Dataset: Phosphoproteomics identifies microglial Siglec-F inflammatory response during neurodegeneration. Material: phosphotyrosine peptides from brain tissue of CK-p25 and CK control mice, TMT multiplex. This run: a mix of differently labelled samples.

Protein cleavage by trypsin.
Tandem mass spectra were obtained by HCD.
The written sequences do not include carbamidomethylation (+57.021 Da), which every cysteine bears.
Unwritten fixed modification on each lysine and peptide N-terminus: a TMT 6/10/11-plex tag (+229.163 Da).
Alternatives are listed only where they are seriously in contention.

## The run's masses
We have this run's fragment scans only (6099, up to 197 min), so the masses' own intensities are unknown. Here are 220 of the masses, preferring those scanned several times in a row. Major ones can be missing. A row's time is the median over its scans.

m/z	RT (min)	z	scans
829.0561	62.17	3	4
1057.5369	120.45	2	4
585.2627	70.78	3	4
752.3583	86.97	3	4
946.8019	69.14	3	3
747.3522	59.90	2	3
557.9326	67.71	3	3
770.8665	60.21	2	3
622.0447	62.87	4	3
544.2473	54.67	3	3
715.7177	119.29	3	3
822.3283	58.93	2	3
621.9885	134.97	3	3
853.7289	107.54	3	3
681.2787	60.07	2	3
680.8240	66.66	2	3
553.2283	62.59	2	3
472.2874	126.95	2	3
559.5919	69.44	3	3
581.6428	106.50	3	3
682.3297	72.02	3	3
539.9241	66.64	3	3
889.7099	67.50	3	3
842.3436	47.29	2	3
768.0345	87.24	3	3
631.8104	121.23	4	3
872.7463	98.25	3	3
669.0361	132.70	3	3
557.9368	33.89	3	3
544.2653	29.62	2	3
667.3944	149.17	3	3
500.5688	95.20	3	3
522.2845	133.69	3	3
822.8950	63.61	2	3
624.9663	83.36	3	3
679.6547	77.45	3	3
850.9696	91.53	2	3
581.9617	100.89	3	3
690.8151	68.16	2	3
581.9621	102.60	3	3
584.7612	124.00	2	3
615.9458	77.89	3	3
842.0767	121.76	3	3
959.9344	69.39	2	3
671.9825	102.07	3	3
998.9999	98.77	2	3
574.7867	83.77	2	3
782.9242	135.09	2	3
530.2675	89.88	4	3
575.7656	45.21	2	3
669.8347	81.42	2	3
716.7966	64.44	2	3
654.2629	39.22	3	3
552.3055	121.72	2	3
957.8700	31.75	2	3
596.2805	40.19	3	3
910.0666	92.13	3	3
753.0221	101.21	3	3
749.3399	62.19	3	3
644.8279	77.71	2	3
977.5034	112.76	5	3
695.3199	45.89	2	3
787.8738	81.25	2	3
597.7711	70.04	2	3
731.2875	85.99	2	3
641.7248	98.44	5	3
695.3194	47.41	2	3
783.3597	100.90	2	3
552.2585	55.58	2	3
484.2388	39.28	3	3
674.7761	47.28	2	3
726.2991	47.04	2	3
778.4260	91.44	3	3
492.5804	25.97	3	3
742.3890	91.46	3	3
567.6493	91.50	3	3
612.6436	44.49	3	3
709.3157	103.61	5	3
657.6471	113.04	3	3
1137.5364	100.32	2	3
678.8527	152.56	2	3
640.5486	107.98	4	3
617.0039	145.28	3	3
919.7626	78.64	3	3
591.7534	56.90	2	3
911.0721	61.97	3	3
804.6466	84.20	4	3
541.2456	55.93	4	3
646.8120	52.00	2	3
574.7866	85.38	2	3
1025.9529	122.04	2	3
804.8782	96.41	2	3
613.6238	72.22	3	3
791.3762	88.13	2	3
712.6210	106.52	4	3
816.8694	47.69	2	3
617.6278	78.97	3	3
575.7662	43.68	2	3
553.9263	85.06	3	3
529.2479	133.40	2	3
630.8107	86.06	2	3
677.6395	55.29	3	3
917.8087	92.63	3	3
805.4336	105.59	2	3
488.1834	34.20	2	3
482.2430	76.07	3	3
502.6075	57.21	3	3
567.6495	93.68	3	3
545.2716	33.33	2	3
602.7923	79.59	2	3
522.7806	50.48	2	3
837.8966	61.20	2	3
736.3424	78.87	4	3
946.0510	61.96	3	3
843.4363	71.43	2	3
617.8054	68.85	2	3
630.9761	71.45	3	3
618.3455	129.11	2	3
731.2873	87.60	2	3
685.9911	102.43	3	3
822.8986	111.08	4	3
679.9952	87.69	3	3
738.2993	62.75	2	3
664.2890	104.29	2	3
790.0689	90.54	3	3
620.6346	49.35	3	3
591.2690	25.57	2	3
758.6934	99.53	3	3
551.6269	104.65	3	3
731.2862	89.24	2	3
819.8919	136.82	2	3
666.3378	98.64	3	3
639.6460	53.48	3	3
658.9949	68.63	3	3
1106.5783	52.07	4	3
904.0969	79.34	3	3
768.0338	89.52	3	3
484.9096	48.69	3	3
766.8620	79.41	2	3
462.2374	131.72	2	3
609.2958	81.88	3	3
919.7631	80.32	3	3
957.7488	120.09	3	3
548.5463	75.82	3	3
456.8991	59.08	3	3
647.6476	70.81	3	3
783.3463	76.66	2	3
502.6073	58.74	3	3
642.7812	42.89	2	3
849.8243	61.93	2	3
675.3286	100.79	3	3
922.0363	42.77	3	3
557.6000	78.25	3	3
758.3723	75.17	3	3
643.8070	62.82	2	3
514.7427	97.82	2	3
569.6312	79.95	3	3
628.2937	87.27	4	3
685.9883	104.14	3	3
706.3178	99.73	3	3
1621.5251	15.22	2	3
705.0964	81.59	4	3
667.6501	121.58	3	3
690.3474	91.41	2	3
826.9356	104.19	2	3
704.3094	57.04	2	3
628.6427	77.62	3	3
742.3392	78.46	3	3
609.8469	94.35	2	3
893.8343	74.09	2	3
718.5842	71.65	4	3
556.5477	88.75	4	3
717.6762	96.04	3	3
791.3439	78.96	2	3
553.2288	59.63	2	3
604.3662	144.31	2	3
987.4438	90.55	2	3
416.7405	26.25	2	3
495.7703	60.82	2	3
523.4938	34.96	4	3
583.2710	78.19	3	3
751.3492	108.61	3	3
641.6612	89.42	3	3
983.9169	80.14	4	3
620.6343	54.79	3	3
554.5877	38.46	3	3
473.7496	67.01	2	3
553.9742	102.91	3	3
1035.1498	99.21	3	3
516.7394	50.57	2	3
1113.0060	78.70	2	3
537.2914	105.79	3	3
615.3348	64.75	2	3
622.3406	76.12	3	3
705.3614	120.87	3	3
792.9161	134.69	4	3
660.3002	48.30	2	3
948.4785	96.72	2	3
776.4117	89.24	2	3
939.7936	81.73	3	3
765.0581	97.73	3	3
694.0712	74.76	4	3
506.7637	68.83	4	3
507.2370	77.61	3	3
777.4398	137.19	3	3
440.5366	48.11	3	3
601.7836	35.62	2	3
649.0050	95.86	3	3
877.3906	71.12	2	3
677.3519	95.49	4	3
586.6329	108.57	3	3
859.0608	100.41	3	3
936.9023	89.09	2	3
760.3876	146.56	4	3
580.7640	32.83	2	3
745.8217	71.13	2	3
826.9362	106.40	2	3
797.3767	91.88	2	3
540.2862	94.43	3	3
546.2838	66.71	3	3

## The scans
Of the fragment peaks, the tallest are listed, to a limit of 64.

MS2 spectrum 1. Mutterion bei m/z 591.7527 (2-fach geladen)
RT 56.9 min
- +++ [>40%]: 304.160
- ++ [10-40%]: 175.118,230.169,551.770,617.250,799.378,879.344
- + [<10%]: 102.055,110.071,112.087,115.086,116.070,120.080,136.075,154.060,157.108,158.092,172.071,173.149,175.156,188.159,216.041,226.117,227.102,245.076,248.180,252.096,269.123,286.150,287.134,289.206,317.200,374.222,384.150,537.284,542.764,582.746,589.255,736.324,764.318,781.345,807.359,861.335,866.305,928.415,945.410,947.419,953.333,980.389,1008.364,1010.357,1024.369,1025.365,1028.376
Best hit: SGY(+79.97)FDER (0.99)
Peak assignments:
Imm-E	102.055
Imm-R-NH3	112.087
Imm-F	120.080
Imm-Y	136.075
y(1)-H2O	157.108
y(1)-NH3	158.092
y(1)	175.118
Imm-Y(ph)	216.041
intact tag	230.169
int(DE)	245.076
y(2)-H2O	286.150
y(2)-NH3	287.134
a(1)	289.206
y(2)	304.160
b(1)	317.200
b(2)	374.222
p-H3PO4²⁺	542.764
p-H2O²⁺	582.746
a(3)	589.255
b(3)	617.250
a(4)	736.324
b(4)	764.318
b(5)-H2O	861.335
y(6)	866.305
b(5)	879.344

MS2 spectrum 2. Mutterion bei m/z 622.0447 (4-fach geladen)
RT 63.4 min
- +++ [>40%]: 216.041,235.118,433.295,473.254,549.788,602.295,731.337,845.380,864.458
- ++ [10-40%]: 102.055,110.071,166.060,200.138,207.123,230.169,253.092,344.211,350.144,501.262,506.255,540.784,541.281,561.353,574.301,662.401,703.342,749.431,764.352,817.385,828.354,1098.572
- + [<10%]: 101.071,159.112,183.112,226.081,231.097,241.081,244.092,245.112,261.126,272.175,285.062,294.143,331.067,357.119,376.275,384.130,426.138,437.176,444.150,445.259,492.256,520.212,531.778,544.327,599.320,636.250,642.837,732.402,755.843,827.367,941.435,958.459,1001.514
Best hit: NEEENIY(+79.97)SVPHDSTQGK (0.98)
Peak assignments:
Imm-Q	101.071
Imm-E	102.055
Imm-H	110.071
int(PH-CO)	207.123
Imm-Y(ph)	216.041
int(EN-H2O)	226.081
intact tag	230.169
int(PH)	235.118
int(EN)	244.092
int(HD)	253.092
int(Y(+79.97)S)	331.067
b(1)	344.211
int(PHD)	350.144
int(IY(+79.97))	357.119
y(1)	376.275
int(IY(+79.97)S-H2O)	426.138
y(2)	433.295
int(PHDS)	437.176
int(IY(+79.97)S)	444.150
a(2)	445.259
b(2)	473.254
y(7)-H2O²⁺	492.256
y(7)²⁺	501.262
y(8)-H2O²⁺	540.784
y(8)-H2O²⁺ isotope	541.281
y(3)-NH3	544.327
y(8)²⁺	549.788
y(3)	561.353
a(3)	574.301
y(9)²⁺	599.320
b(3)	602.295
y(10)²⁺	642.837
y(4)	662.401
a(4)	703.342
b(4)	731.337
y(5)-NH3	732.402
y(5)	749.431
y(11)-NH3²⁺	755.843
y(11)²⁺	764.352
a(5)	817.385
b(5)-H2O	827.367
b(5)-NH3	828.354
b(5)	845.380
y(6)	864.458
b(6)-NH3	941.435
b(6)	958.459
y(7)	1001.514
y(8)	1098.572

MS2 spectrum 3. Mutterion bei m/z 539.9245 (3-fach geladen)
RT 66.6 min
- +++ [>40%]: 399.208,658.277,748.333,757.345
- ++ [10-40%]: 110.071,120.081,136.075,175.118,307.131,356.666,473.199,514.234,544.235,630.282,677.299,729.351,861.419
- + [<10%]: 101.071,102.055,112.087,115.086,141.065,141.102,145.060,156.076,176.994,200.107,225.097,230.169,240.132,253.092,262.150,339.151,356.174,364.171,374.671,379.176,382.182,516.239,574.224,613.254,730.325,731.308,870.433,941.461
Best hit: Y(+79.97)ANVIAYDHSR (0.99)
Peak assignments:
Imm-H	110.071
Imm-R-NH3	112.087
Imm-Y	136.075
y(1)	175.118
y(3)²⁺	200.107
int(HS)	225.097
intact tag	230.169
int(DH)	253.092
y(2)	262.150
y(5)²⁺	339.151
y(6)²⁺	374.671
y(3)-NH3	382.182
y(3)	399.208
b(1)	473.199
y(4)	514.234
a(2)	516.239
b(2)	544.235
a(3)	630.282
b(3)	658.277
y(5)	677.299
a(4)	729.351
y(6)-H2O	730.325
y(6)-NH3	731.308
y(6)	748.333
b(4)	757.345
y(7)	861.419
b(5)	870.433
b(6)	941.461

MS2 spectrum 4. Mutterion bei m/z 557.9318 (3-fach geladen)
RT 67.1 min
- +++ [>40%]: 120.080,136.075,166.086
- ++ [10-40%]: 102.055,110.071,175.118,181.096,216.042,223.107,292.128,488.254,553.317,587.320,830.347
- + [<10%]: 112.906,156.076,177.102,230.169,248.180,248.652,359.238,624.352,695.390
Best hit: EEVY(+79.97)M(+15.99)AAGHALR (0.99)
Peak assignments:
Imm-E	102.055
Imm-H	110.071
Imm-Y	136.075
y(1)	175.118
Imm-Y(ph)	216.042
intact tag	230.169
y(4)²⁺	248.652
y(3)	359.238
b(2)	488.254
y(5)	553.317
b(3)	587.320
y(6)	624.352
y(7)	695.390
b(4)	830.347

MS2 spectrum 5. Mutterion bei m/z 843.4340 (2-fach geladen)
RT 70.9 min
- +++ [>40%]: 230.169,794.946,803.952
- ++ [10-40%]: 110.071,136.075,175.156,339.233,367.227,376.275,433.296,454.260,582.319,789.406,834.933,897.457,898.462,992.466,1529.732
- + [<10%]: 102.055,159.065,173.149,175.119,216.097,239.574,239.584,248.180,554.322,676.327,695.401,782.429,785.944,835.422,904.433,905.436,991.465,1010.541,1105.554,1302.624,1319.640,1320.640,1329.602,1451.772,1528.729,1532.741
Best hit: HSQLSDLY(+79.97)GK (0.99)
Peak assignments:
Imm-H	110.071
Imm-Y	136.075
intact tag	230.169
a(1)	339.233
b(1)	367.227
y(1)	376.275
y(2)	433.296
b(2)	454.260
a(3)	554.322
b(3)	582.319
y(3)	676.327
b(4)	695.401
b(5)	782.429
y(4)	789.406
b(6)	897.457
b(6) isotope	898.462
y(5)	904.433
y(5) isotope	905.436
y(6)	991.465
y(6) isotope	992.466
b(7)	1010.541
y(9)-NH3	1302.624
y(9)	1319.640
y(9) isotope	1320.640

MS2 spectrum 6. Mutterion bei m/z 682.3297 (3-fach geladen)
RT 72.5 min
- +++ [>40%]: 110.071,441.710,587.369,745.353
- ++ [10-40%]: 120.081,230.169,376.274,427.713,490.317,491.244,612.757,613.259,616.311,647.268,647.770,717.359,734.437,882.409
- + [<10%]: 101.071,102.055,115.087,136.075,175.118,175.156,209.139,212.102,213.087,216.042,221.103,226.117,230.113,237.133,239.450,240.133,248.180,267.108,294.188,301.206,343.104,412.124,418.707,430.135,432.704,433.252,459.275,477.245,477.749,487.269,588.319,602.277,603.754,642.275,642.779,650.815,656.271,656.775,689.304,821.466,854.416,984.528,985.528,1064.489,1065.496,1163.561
Best hit: AGEEEHVY(+79.97)SFPNK (0.99)
Peak assignments:
Imm-E	102.055
Imm-H	110.071
Imm-F	120.081
Imm-Y	136.075
int(HV-CO)	209.139
int(PN)	212.102
Imm-Y(ph)	216.042
intact tag	230.169
int(HV)	237.133
int(EH)	267.108
y(3)²⁺	294.188
b(1)	301.206
int(VY(+79.97))	343.104
y(1)	376.274
int(VY(+79.97)S-H2O)	412.124
int(VY(+79.97)S)	430.135
b(6)-H2O²⁺	432.704
b(6)²⁺	441.710
a(3)	459.275
b(3)	487.269
y(2)	490.317
b(7)²⁺	491.244
y(3)	587.369
a(4)	588.319
b(8)-H2O²⁺	603.754
b(8)²⁺	612.757
b(8)²⁺ isotope	613.259
b(4)	616.311
b(9)-H2O²⁺	647.268
b(9)-H2O²⁺ isotope	647.770
y(8)²⁺	650.815
b(9)²⁺	656.271
b(9)²⁺ isotope	656.775
a(5)	717.359
y(4)	734.437
b(5)	745.353
y(5)	821.466
a(6)	854.416
b(6)	882.409
y(6)	1064.489
y(6) isotope	1065.496
y(7)	1163.561

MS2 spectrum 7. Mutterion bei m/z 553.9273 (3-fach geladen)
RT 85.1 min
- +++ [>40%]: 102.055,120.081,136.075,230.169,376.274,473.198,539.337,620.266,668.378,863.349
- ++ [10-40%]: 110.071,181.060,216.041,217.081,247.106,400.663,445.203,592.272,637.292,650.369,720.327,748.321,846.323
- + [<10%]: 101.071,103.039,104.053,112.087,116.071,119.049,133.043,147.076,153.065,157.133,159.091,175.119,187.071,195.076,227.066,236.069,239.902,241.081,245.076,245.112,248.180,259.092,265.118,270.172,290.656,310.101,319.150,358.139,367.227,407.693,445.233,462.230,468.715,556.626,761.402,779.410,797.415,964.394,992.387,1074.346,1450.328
Best hit: Y(+79.97)FQDEEYK (0.99)
Peak assignments:
Imm-Q	101.071
Imm-E	102.055
Imm-F	120.081
Imm-Y	136.075
Imm-Y(ph)	216.041
int(DE-CO)	217.081
int(DE-H2O)	227.066
intact tag	230.169
int(EE-H2O)	241.081
int(DE)	245.076
int(EE)	259.092
y(2)²⁺	270.172
y(1)	376.274
a(1)	445.203
b(1)	473.198
y(2)	539.337
a(2)	592.272
b(2)	620.266
y(3)-H2O	650.369
y(3)	668.378
a(3)	720.327
b(3)	748.321
y(4)-H2O	779.410
y(4)	797.415
b(4)-NH3	846.323
b(4)	863.349
a(5)	964.394
b(5)	992.387

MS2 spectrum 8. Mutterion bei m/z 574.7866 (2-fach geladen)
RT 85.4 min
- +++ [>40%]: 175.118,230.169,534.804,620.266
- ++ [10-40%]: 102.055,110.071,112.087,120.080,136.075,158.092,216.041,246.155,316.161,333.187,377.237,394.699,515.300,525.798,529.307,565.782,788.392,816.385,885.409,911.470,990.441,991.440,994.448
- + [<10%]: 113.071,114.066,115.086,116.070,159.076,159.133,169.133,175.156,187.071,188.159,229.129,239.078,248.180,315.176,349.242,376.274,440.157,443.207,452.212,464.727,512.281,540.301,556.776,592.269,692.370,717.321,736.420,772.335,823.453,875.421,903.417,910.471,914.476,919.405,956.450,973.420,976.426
Best hit: FY(+79.97)PVSAR (0.99)
Peak assignments:
Imm-R-NH3	112.087
Imm-F	120.080
Imm-Y	136.075
y(1)-NH3	158.092
int(SA)	159.076
y(1)	175.118
Imm-Y(ph)	216.041
y(2)-NH3	229.129
intact tag	230.169
y(2)	246.155
y(3)-H2O	315.176
y(3)-NH3	316.161
y(3)	333.187
a(1)	349.242
b(1)	377.237
int(Y(+79.97)PV)	440.157
y(5)-NH3	512.281
p-H3PO4²⁺	525.798
y(5)	529.307
p-H2O²⁺	565.782
a(2)	592.269
b(2)	620.266
b(3)	717.321
y(6)	772.335
a(4)	788.392
b(4)	816.385
a(5)	875.421
b(5)-H2O	885.409
b(5)	903.417
b(6)-H2O	956.450

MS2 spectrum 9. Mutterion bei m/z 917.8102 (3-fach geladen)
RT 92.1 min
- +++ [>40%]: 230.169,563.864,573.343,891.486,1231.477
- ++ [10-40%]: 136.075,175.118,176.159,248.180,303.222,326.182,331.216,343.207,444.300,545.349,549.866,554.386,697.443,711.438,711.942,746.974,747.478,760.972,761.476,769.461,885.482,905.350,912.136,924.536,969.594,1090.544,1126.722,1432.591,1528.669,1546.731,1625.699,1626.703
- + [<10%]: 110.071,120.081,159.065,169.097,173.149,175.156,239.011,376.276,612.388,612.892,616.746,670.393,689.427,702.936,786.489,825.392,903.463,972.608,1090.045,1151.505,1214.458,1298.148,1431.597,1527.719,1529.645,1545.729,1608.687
Best hit: TLEPVKPPTVPNDY(+79.97)MTSPAR (0.98)
Peak assignments:
Imm-Y	136.075
int(PA)	169.097
y(1)	175.118
intact tag	230.169
a(1)	303.222
y(3)-NH3	326.182
b(1)	331.216
y(3)	343.207
b(2)	444.300
a(3)	545.349
int(PVK)	554.386
b(6)²⁺	563.864
b(3)	573.343
b(7)²⁺	612.388
b(7)²⁺ isotope	612.892
b(4)	670.393
b(9)²⁺	711.438
b(9)²⁺ isotope	711.942
b(10)²⁺	760.972
b(10)²⁺ isotope	761.476
b(5)	769.461
y(7)	905.350
p-NH3³⁺	912.136
y(17)²⁺	1090.045
y(17)²⁺ isotope	1090.544
b(6)	1126.722
y(10)-NH3	1214.458
y(10)	1231.477
y(12)	1431.597
y(12) isotope	1432.591
y(14)	1625.699
y(14) isotope	1626.703

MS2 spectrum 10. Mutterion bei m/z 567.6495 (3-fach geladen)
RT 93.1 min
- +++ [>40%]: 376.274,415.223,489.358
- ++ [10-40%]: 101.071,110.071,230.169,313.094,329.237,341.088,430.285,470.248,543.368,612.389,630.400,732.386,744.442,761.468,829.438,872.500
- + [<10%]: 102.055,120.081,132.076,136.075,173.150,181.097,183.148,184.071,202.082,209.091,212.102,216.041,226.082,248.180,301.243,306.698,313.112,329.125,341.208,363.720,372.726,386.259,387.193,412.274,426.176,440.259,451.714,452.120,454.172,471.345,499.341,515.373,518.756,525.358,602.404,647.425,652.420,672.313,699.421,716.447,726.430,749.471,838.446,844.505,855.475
Best hit: VTLSNQPY(+79.97)IK (0.99)
Peak assignments:
Imm-Q	101.071
Imm-Y	136.075
int(SN-H2O)	184.071
int(SN)	202.082
Imm-Y(ph)	216.041
intact tag	230.169
a(1)	301.243
int(PY(+79.97)-CO)	313.094
b(1)	329.237
int(PY(+79.97))	341.088
y(1)	376.274
b(2)-H2O	412.274
y(4)²⁺	415.223
b(2)	430.285
int(PY(+79.97)I)	454.172
y(2)-H2O	471.345
y(2)	489.358
a(3)	515.373
b(3)-H2O	525.358
b(3)	543.368
a(4)	602.404
b(4)-H2O	612.389
b(4)	630.400
a(5)	716.447
b(5)-H2O	726.430
y(3)	732.386
b(5)	744.442
y(4)	829.438
a(6)	844.505
b(6)-NH3	855.475
b(6)	872.500

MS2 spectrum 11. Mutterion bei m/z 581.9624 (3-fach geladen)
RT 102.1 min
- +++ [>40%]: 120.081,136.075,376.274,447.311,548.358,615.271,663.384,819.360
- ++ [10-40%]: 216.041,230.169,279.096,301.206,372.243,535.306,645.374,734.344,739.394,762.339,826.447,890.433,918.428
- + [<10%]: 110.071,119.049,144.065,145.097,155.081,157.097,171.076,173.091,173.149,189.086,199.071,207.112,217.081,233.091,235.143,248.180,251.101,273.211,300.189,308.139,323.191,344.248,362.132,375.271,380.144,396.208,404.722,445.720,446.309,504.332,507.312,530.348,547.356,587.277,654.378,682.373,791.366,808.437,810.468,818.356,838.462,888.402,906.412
Best hit: AAY(+79.97)FGVYDTAK (0.99)
Peak assignments:
Imm-F	120.081
Imm-Y	136.075
int(TA-CO)	145.097
int(TA-H2O)	155.081
int(GV)	157.097
int(TA)	173.091
int(DT-CO)	189.086
int(DT-H2O)	199.071
Imm-Y(ph)	216.041
int(DT)	217.081
intact tag	230.169
int(YD-CO)	251.101
a(1)	273.211
int(YD)	279.096
b(1)	301.206
y(4)-H2O²⁺	323.191
a(2)	344.248
int(YDT-H2O)	362.132
b(2)	372.243
y(1)	376.274
int(YDT)	380.144
y(5)-H2O²⁺	404.722
y(2)	447.311
y(3)-H2O	530.348
y(3)	548.358
a(3)	587.277
b(3)	615.271
y(4)-H2O	645.374
y(4)	663.384
a(4)	734.344
b(4)	762.339
a(5)	791.366
y(5)-H2O	808.437
b(5)	819.360
y(5)	826.447
a(6)	890.433
b(6)	918.428

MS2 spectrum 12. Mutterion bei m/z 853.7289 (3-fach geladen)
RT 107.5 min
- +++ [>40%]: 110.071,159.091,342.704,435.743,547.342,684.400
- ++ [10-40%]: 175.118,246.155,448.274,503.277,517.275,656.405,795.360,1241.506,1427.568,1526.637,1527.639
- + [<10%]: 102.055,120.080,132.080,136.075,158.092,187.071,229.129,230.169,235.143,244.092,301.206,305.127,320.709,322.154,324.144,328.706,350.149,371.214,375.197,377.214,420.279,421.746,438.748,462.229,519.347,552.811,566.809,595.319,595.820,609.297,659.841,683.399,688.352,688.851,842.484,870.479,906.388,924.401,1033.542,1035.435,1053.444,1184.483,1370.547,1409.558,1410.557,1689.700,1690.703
Best hit: AFVHWYVGEGMEEGEFSEAR (0.99)
Peak assignments:
Imm-E	102.055
Imm-H	110.071
Imm-F	120.080
Imm-Y	136.075
y(1)-NH3	158.092
Imm-W	159.091
y(1)	175.118
int(GE)	187.071
y(2)-NH3	229.129
intact tag	230.169
int(GEG)	244.092
y(2)	246.155
b(1)	301.206
int(WY-CO)	322.154
int(HW)	324.144
b(4)²⁺	342.704
int(WY)	350.149
y(3)	375.197
a(2)	420.279
b(5)²⁺	435.743
b(2)	448.274
y(4)	462.229
b(6)²⁺	517.275
a(3)	519.347
b(3)	547.342
b(7)²⁺	566.809
b(8)²⁺	595.319
b(8)²⁺ isotope	595.820
y(5)	609.297
a(4)	656.405
b(9)²⁺	659.841
b(4)	684.400
b(10)²⁺	688.352
b(10)²⁺ isotope	688.851
y(7)	795.360
a(5)	842.484
b(5)	870.479
y(8)-H2O	906.388
y(8)	924.401
b(6)	1033.542
y(9)-H2O	1035.435
y(9)	1053.444
y(10)	1184.483
y(11)	1241.506
y(12)	1370.547
y(13)-H2O	1409.558
y(13)-H2O isotope	1410.557
y(13)	1427.568
y(14)	1526.637
y(14) isotope	1527.639
y(15)	1689.700
y(15) isotope	1690.703

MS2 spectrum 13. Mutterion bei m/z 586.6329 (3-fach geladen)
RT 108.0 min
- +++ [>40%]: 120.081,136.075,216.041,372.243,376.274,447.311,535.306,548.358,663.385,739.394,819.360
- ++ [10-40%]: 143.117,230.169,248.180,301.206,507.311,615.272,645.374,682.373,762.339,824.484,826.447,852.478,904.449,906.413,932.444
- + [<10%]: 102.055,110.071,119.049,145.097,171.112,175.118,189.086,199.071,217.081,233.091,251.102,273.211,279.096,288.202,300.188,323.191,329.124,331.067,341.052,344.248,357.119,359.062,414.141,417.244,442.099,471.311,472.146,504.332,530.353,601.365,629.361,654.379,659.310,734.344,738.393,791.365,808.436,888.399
Best hit: AAYFGIY(+79.97)DTAK (0.80); AAY(+79.97)FGIYDTAK (0.15)
Same sequence; the site is what is uncertain.
Peak assignments (top candidate):
Imm-F	120.081
Imm-Y	136.075
int(GI-CO)	143.117
int(GI)	171.112
int(DT-CO)	189.086
int(DT-H2O)	199.071
Imm-Y(ph)	216.041
int(DT)	217.081
intact tag	230.169
a(1)	273.211
b(1)	301.206
y(4)-H2O²⁺	323.191
int(IY(+79.97)-CO)	329.124
int(Y(+79.97)D-CO)	331.067
a(2)	344.248
int(IY(+79.97))	357.119
int(Y(+79.97)D)	359.062
b(2)	372.243
y(1)	376.274
int(GIY(+79.97))	414.141
y(2)	447.311
int(IY(+79.97)D)	472.146
a(3)	507.311
y(3)-H2O	530.353
b(3)	535.306
y(3)	548.358
y(4)-H2O	645.374
a(4)	654.379
y(4)	663.385
b(4)	682.373
b(5)	739.394
a(6)	824.484
b(6)	852.478
y(5)-H2O	888.399
y(5)	906.413

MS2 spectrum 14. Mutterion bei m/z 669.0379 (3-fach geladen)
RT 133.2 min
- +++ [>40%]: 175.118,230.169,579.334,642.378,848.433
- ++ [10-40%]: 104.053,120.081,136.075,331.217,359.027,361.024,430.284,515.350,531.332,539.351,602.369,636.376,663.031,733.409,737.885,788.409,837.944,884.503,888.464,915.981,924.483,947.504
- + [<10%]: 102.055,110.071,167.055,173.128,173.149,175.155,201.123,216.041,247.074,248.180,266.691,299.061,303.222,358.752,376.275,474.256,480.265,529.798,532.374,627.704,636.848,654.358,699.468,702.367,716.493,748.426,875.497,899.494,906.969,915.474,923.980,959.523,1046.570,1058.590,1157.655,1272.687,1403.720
Best hit: TVTAMDVVY(+79.97)ALKR (0.99)
Peak assignments:
Imm-M	104.053
Imm-Y	136.075
int(VT-CO)	173.128
y(1)	175.118
int(VT)	201.123
Imm-Y(ph)	216.041
intact tag	230.169
int(MD)	247.074
y(2)²⁺	266.691
a(1)	303.222
b(1)	331.217
y(4)²⁺	358.752
b(2)	430.284
y(5)²⁺	480.265
y(2)-NH3	515.350
y(6)²⁺	529.798
b(3)	531.332
y(2)	532.374
y(7)²⁺	579.334
b(4)	602.369
p-H3PO4³⁺	636.376
y(8)²⁺	636.848
p-H2O³⁺	663.031
y(4)-NH3	699.468
y(9)²⁺	702.367
y(4)	716.493
b(5)	733.409
y(10)²⁺	737.885
y(11)²⁺	788.409
y(12)²⁺	837.944
b(6)	848.433
b(7)	947.504
y(5)	959.523
b(8)	1046.570
y(6)	1058.590
y(7)	1157.655
y(8)	1272.687
y(9)	1403.720

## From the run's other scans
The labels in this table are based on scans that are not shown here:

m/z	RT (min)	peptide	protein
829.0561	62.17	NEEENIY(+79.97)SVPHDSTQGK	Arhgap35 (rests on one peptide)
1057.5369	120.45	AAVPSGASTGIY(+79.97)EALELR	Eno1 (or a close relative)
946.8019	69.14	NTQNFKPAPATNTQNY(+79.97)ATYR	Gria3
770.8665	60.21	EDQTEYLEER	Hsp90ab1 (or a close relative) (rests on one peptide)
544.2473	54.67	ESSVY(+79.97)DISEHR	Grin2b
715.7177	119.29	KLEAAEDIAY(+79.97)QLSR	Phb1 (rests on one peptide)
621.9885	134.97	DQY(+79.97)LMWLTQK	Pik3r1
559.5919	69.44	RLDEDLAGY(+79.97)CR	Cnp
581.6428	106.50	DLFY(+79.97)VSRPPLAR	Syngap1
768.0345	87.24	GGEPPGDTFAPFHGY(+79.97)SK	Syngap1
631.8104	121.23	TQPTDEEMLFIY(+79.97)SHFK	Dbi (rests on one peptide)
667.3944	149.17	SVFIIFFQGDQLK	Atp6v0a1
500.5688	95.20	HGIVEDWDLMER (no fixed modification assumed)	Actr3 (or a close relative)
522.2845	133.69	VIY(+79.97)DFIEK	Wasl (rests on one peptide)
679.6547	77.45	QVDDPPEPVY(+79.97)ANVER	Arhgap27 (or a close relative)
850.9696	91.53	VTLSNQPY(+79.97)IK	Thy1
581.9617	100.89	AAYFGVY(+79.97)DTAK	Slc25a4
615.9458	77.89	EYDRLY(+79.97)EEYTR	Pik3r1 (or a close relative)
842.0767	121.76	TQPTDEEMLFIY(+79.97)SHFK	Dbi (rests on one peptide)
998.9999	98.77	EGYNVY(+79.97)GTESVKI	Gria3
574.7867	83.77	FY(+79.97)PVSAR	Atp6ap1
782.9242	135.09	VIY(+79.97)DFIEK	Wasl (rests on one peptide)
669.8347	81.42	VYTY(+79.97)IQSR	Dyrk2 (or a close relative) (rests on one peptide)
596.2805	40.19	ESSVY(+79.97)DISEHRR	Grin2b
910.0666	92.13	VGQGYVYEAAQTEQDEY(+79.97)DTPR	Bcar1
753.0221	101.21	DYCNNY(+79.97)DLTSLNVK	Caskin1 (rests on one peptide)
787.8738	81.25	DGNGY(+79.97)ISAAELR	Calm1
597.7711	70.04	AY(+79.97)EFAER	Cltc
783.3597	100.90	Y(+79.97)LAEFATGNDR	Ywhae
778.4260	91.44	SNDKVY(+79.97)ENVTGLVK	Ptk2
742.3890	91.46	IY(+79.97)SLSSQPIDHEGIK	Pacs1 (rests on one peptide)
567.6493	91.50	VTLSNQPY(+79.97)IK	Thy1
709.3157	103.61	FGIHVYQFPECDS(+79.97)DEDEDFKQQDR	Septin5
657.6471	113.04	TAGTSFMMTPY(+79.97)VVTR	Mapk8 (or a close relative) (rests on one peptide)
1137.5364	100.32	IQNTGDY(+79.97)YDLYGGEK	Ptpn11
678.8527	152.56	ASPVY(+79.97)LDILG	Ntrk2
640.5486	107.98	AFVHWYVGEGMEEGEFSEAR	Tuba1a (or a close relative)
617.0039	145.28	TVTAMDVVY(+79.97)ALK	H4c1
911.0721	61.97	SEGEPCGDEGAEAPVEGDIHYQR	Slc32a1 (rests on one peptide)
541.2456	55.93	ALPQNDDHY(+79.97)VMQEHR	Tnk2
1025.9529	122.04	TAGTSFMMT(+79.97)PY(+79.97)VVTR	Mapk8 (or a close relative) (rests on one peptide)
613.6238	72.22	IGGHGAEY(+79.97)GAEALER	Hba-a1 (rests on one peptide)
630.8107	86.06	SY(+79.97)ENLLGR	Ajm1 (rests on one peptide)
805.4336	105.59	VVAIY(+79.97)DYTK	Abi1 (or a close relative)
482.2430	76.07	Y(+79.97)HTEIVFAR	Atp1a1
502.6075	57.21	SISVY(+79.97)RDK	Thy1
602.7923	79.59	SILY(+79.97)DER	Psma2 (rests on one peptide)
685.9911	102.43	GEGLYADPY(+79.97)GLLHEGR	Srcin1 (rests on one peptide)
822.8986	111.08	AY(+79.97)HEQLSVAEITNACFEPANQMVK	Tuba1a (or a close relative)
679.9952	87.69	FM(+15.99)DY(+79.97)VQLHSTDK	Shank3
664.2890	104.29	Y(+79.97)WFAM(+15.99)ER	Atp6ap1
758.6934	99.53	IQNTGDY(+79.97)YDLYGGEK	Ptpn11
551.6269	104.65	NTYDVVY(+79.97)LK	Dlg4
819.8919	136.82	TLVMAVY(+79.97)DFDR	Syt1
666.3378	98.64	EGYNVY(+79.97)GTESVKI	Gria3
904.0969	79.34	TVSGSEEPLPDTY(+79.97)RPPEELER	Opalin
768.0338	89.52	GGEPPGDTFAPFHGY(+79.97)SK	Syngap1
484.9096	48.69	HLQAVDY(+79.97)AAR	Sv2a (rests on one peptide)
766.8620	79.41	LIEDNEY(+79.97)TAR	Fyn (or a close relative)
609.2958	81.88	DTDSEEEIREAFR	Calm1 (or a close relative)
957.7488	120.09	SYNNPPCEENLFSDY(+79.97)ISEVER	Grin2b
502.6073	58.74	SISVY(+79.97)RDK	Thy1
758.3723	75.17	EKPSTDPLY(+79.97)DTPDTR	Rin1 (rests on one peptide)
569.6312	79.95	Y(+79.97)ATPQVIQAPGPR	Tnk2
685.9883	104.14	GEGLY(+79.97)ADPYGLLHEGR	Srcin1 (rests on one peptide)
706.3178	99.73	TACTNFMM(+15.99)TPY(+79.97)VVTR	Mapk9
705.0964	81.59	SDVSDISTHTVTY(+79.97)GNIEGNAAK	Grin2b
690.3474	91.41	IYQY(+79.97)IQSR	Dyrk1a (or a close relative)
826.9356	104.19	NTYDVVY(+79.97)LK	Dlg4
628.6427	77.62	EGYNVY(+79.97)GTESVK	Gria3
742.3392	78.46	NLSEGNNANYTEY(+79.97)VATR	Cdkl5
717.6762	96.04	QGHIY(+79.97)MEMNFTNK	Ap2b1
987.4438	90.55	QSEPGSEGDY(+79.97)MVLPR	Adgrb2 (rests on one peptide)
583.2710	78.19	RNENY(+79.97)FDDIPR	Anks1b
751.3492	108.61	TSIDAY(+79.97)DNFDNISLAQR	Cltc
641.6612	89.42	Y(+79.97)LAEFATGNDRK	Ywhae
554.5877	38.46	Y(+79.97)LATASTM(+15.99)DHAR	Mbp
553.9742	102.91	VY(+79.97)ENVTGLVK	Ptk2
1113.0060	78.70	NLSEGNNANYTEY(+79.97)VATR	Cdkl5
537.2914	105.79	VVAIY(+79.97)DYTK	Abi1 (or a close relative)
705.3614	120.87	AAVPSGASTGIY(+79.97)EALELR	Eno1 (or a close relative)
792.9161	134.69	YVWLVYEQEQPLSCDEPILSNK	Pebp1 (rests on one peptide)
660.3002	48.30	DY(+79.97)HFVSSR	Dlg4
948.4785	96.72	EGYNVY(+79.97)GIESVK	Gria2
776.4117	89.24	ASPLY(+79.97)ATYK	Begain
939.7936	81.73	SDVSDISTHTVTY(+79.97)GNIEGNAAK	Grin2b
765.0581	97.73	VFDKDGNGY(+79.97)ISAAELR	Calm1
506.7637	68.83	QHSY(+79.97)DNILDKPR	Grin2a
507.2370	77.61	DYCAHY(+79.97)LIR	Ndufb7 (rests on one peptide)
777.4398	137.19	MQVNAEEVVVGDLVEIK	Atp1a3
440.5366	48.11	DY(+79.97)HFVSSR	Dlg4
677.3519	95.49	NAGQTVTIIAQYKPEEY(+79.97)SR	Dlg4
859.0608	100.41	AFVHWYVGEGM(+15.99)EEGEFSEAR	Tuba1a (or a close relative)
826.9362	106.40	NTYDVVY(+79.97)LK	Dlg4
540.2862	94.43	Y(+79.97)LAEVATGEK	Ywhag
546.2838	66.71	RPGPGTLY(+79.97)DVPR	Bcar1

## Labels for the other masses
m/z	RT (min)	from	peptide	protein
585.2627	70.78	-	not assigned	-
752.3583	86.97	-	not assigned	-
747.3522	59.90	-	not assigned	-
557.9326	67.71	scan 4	EEVY(+79.97)M(+15.99)AAGHALR	Elfn2
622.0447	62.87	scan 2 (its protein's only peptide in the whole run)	NEEENIY(+79.97)SVPHDSTQGK	Arhgap35 (rests on one peptide)
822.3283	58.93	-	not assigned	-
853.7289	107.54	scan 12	AFVHWYVGEGMEEGEFSEAR	Tuba1a (or a close relative)
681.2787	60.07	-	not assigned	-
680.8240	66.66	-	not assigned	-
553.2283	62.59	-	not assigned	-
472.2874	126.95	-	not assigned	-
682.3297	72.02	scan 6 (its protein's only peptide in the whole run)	AGEEEHVY(+79.97)SFPNK	Pxn (rests on one peptide)
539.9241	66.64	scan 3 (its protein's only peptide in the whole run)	Y(+79.97)ANVIAYDHSR	Ptprs (or a close relative) (rests on one peptide)
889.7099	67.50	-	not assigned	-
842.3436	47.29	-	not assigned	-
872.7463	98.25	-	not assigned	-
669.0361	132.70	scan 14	TVTAMDVVY(+79.97)ALKR	H4c1
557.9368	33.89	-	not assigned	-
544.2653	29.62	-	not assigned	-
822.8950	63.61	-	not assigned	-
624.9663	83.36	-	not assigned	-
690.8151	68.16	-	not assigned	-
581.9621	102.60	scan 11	AAY(+79.97)FGVYDTAK	Slc25a4
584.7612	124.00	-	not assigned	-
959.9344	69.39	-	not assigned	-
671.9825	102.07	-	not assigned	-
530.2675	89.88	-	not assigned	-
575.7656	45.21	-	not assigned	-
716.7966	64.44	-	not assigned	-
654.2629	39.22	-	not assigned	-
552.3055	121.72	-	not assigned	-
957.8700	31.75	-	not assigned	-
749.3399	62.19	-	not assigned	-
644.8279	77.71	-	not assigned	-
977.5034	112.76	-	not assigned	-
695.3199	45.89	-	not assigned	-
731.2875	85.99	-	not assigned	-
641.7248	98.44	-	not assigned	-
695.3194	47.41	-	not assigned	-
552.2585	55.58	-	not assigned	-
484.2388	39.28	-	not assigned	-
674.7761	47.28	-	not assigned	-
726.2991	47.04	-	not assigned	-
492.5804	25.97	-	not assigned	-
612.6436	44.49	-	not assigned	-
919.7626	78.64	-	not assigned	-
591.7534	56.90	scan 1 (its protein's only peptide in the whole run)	SGY(+79.97)FDER	Ckmt1 (rests on one peptide)
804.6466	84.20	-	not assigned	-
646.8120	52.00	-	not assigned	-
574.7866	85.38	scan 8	FY(+79.97)PVSAR	Atp6ap1
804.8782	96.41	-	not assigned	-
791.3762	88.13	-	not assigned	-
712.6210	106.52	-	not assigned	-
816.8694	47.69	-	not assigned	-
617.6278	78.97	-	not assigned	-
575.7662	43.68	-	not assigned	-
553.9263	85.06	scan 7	Y(+79.97)FQDEEYK	Sv2b
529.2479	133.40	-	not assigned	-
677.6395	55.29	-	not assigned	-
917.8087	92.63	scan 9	TLEPVKPPTVPNDY(+79.97)MTSPAR	Abi1
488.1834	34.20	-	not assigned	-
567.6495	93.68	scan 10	VTLSNQPY(+79.97)IK	Thy1
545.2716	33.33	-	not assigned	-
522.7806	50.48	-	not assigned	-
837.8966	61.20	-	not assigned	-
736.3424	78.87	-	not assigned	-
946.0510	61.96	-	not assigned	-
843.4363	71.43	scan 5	HSQLSDLY(+79.97)GK	Grin2b
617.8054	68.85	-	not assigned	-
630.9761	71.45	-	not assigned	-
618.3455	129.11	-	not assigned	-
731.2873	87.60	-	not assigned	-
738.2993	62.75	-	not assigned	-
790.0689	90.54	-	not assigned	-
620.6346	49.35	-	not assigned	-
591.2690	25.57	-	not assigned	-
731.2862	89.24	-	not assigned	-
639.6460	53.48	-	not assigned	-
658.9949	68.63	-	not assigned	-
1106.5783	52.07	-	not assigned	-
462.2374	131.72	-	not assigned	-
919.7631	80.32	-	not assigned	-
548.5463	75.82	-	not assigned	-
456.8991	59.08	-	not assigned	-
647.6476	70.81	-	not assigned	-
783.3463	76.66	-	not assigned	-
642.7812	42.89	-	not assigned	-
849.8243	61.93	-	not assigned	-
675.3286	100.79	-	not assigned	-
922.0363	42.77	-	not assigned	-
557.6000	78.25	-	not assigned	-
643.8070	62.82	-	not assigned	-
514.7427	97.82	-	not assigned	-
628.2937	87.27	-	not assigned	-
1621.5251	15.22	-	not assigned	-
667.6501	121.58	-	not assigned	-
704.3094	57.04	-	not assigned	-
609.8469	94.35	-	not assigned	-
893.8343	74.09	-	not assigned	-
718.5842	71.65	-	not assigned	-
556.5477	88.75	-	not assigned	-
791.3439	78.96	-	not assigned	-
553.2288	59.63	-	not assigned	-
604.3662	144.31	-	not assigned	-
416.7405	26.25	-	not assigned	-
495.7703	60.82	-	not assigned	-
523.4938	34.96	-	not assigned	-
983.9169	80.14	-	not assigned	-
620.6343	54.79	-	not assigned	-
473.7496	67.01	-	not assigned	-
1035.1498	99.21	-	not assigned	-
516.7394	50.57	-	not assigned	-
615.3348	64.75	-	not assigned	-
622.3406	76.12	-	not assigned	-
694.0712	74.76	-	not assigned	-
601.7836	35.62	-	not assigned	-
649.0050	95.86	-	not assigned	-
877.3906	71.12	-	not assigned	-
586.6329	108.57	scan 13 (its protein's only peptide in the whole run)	AAYFGIY(+79.97)DTAK (site uncertain)	Slc25a5 (rests on one peptide)
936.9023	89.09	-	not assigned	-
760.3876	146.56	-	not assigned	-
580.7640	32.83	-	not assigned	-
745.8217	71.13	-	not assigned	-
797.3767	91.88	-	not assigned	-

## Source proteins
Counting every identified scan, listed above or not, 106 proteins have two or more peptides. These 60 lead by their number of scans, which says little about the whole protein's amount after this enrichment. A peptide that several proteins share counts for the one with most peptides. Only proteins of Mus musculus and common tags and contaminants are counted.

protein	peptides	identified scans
Glutamate receptor ionotropic, NMDA 2B (Grin2b, Q01097)	14	89
Glycogen synthase kinase-3 alpha (Gsk3a, Q2NL51) (or a close relative)	2	88
Disks large homolog 2 (Dlg2, Q91XM9)	5	62
Ras/Rap GTPase-activating protein SynGAP (Syngap1, F6SEU4)	8	54
Tyrosine-protein kinase Fyn (Fyn, P39688)	7	40
Disks large homolog 4 (Dlg4, Q62108)	4	40
Tubulin alpha-1A chain (Tuba1a, P68369) (or a close relative)	7	29
Glutamate receptor 3 (Gria3, Q9Z2W9)	3	29
ADP/ATP translocase 1 (Slc25a4, P48962)	4	25
Focal adhesion kinase 1 (Ptk2, P34152)	3	25
Clathrin heavy chain 1 (Cltc, Q68FD5)	10	24
Tyrosine-protein phosphatase non-receptor type substrate 1 (Sirpa, P97797)	4	23
Alpha-enolase (Eno1, P17182)	4	23
Glutamate receptor ionotropic, NMDA 2A (Grin2a, P35436)	5	22
Myelin basic protein (Mbp, P04370)	2	21
Brain-enriched guanylate kinase-associated protein (Begain, Q68EF6)	3	18
Thy-1 membrane glycoprotein (Thy1, P01831)	2	18
Dihydropyrimidinase-related protein 2 (Dpysl2, O08553)	6	17
Disks large-associated protein 2 (Dlgap2, Q8BJ42)	3	17
Mitogen-activated protein kinase 9 (Mapk9, Q9WTU6)	3	17
Glutamate receptor 2 (Gria2, P23819)	4	16
Tubulin beta-2A chain (Tubb2a, Q7TMM9) (or a close relative)	4	16
Potassium voltage-gated channel subfamily A member 2 (Kcna2, P63141)	3	16
Sodium/potassium-transporting ATPase subunit alpha-3 (Atp1a3, Q6PIC6)	8	15
AP-2 complex subunit beta (Ap2b1, Q9DBG3)	6	15
V-type proton ATPase subunit S1 (Atp6ap1, Q9R1Q9)	2	15
Phosphoglycerate mutase 1 (Pgam1, Q9DBJ1)	4	14
IQ motif and SEC7 domain-containing protein 2 (Iqsec2, Q5DU25)	4	13
Sodium/potassium-transporting ATPase subunit alpha-1 (Atp1a1, Q8VDN2)	3	13
Tyrosine-protein phosphatase non-receptor type 11 (Ptpn11, P35235)	2	13
Dual specificity tyrosine-phosphorylation-regulated kinase 1A (Dyrk1a, Q61214)	2	13
Pyruvate kinase PKM (Pkm, P52480)	5	12
Breast cancer anti-estrogen resistance protein 1 (Bcar1, Q61140)	4	12
Calmodulin-1 (Calm1, P0DP26)	3	12
14-3-3 protein epsilon (Ywhae, P62259)	3	12
Synaptic vesicle glycoprotein 2B (Sv2b, Q8BG39)	3	12
Cyclin-dependent kinase-like 5 (Cdkl5, Q3UTQ8)	2	12
Ubiquitin carboxyl-terminal hydrolase isozyme L1 (Uchl1, Q9R0P9)	2	12
2',3'-cyclic-nucleotide 3'-phosphodiesterase (Cnp, P16330)	5	10
Creatine kinase B-type (Ckb, Q04447)	4	10
14-3-3 protein zeta/delta (Ywhaz, P63101)	4	10
Synaptotagmin-1 (Syt1, P46096)	4	9
Phosphatidylinositol 3-kinase regulatory subunit alpha (Pik3r1, P26450)	3	9
Activated CDC42 kinase 1 (Tnk2, O54967)	2	9
Voltage-dependent calcium channel gamma-2 subunit (Cacng2, O88602)	2	9
Histone H4 (H4c1, P62806)	2	9
Septin-5 (Septin5, Q9Z2Q6)	2	9
Abl interactor 1 (Abi1, Q8CBW3)	2	9
Protein phosphatase 1 regulatory subunit 29 (Elfn2, Q68FM6)	2	9
Isoform 2 of Rho GTPase-activating protein 27 (Arhgap27, A2AB59-2)	2	9
14-3-3 protein gamma (Ywhag, P61982)	4	8
Proto-oncogene tyrosine-protein kinase Src (Src, P05480)	4	8
Synapsin-2 (Syn2, Q64332)	4	8
BDNF/NT-3 growth factors receptor (Ntrk2, P15209)	3	8
Syntaxin-1B (Stx1b, P61264)	3	8
Ankyrin repeat and sterile alpha motif domain containing 1B (Anks1b, S4R2H2)	2	8
Dynamin-1 (Dnm1, P39053)	4	7
ATP synthase F(1) complex catalytic subunit beta, mitochondrial (Atp5f1b, P56480)	4	7
Opalin (Opalin, Q7M750)	3	7
Tyrosine-protein kinase Lyn (Lyn, P25911)	3	7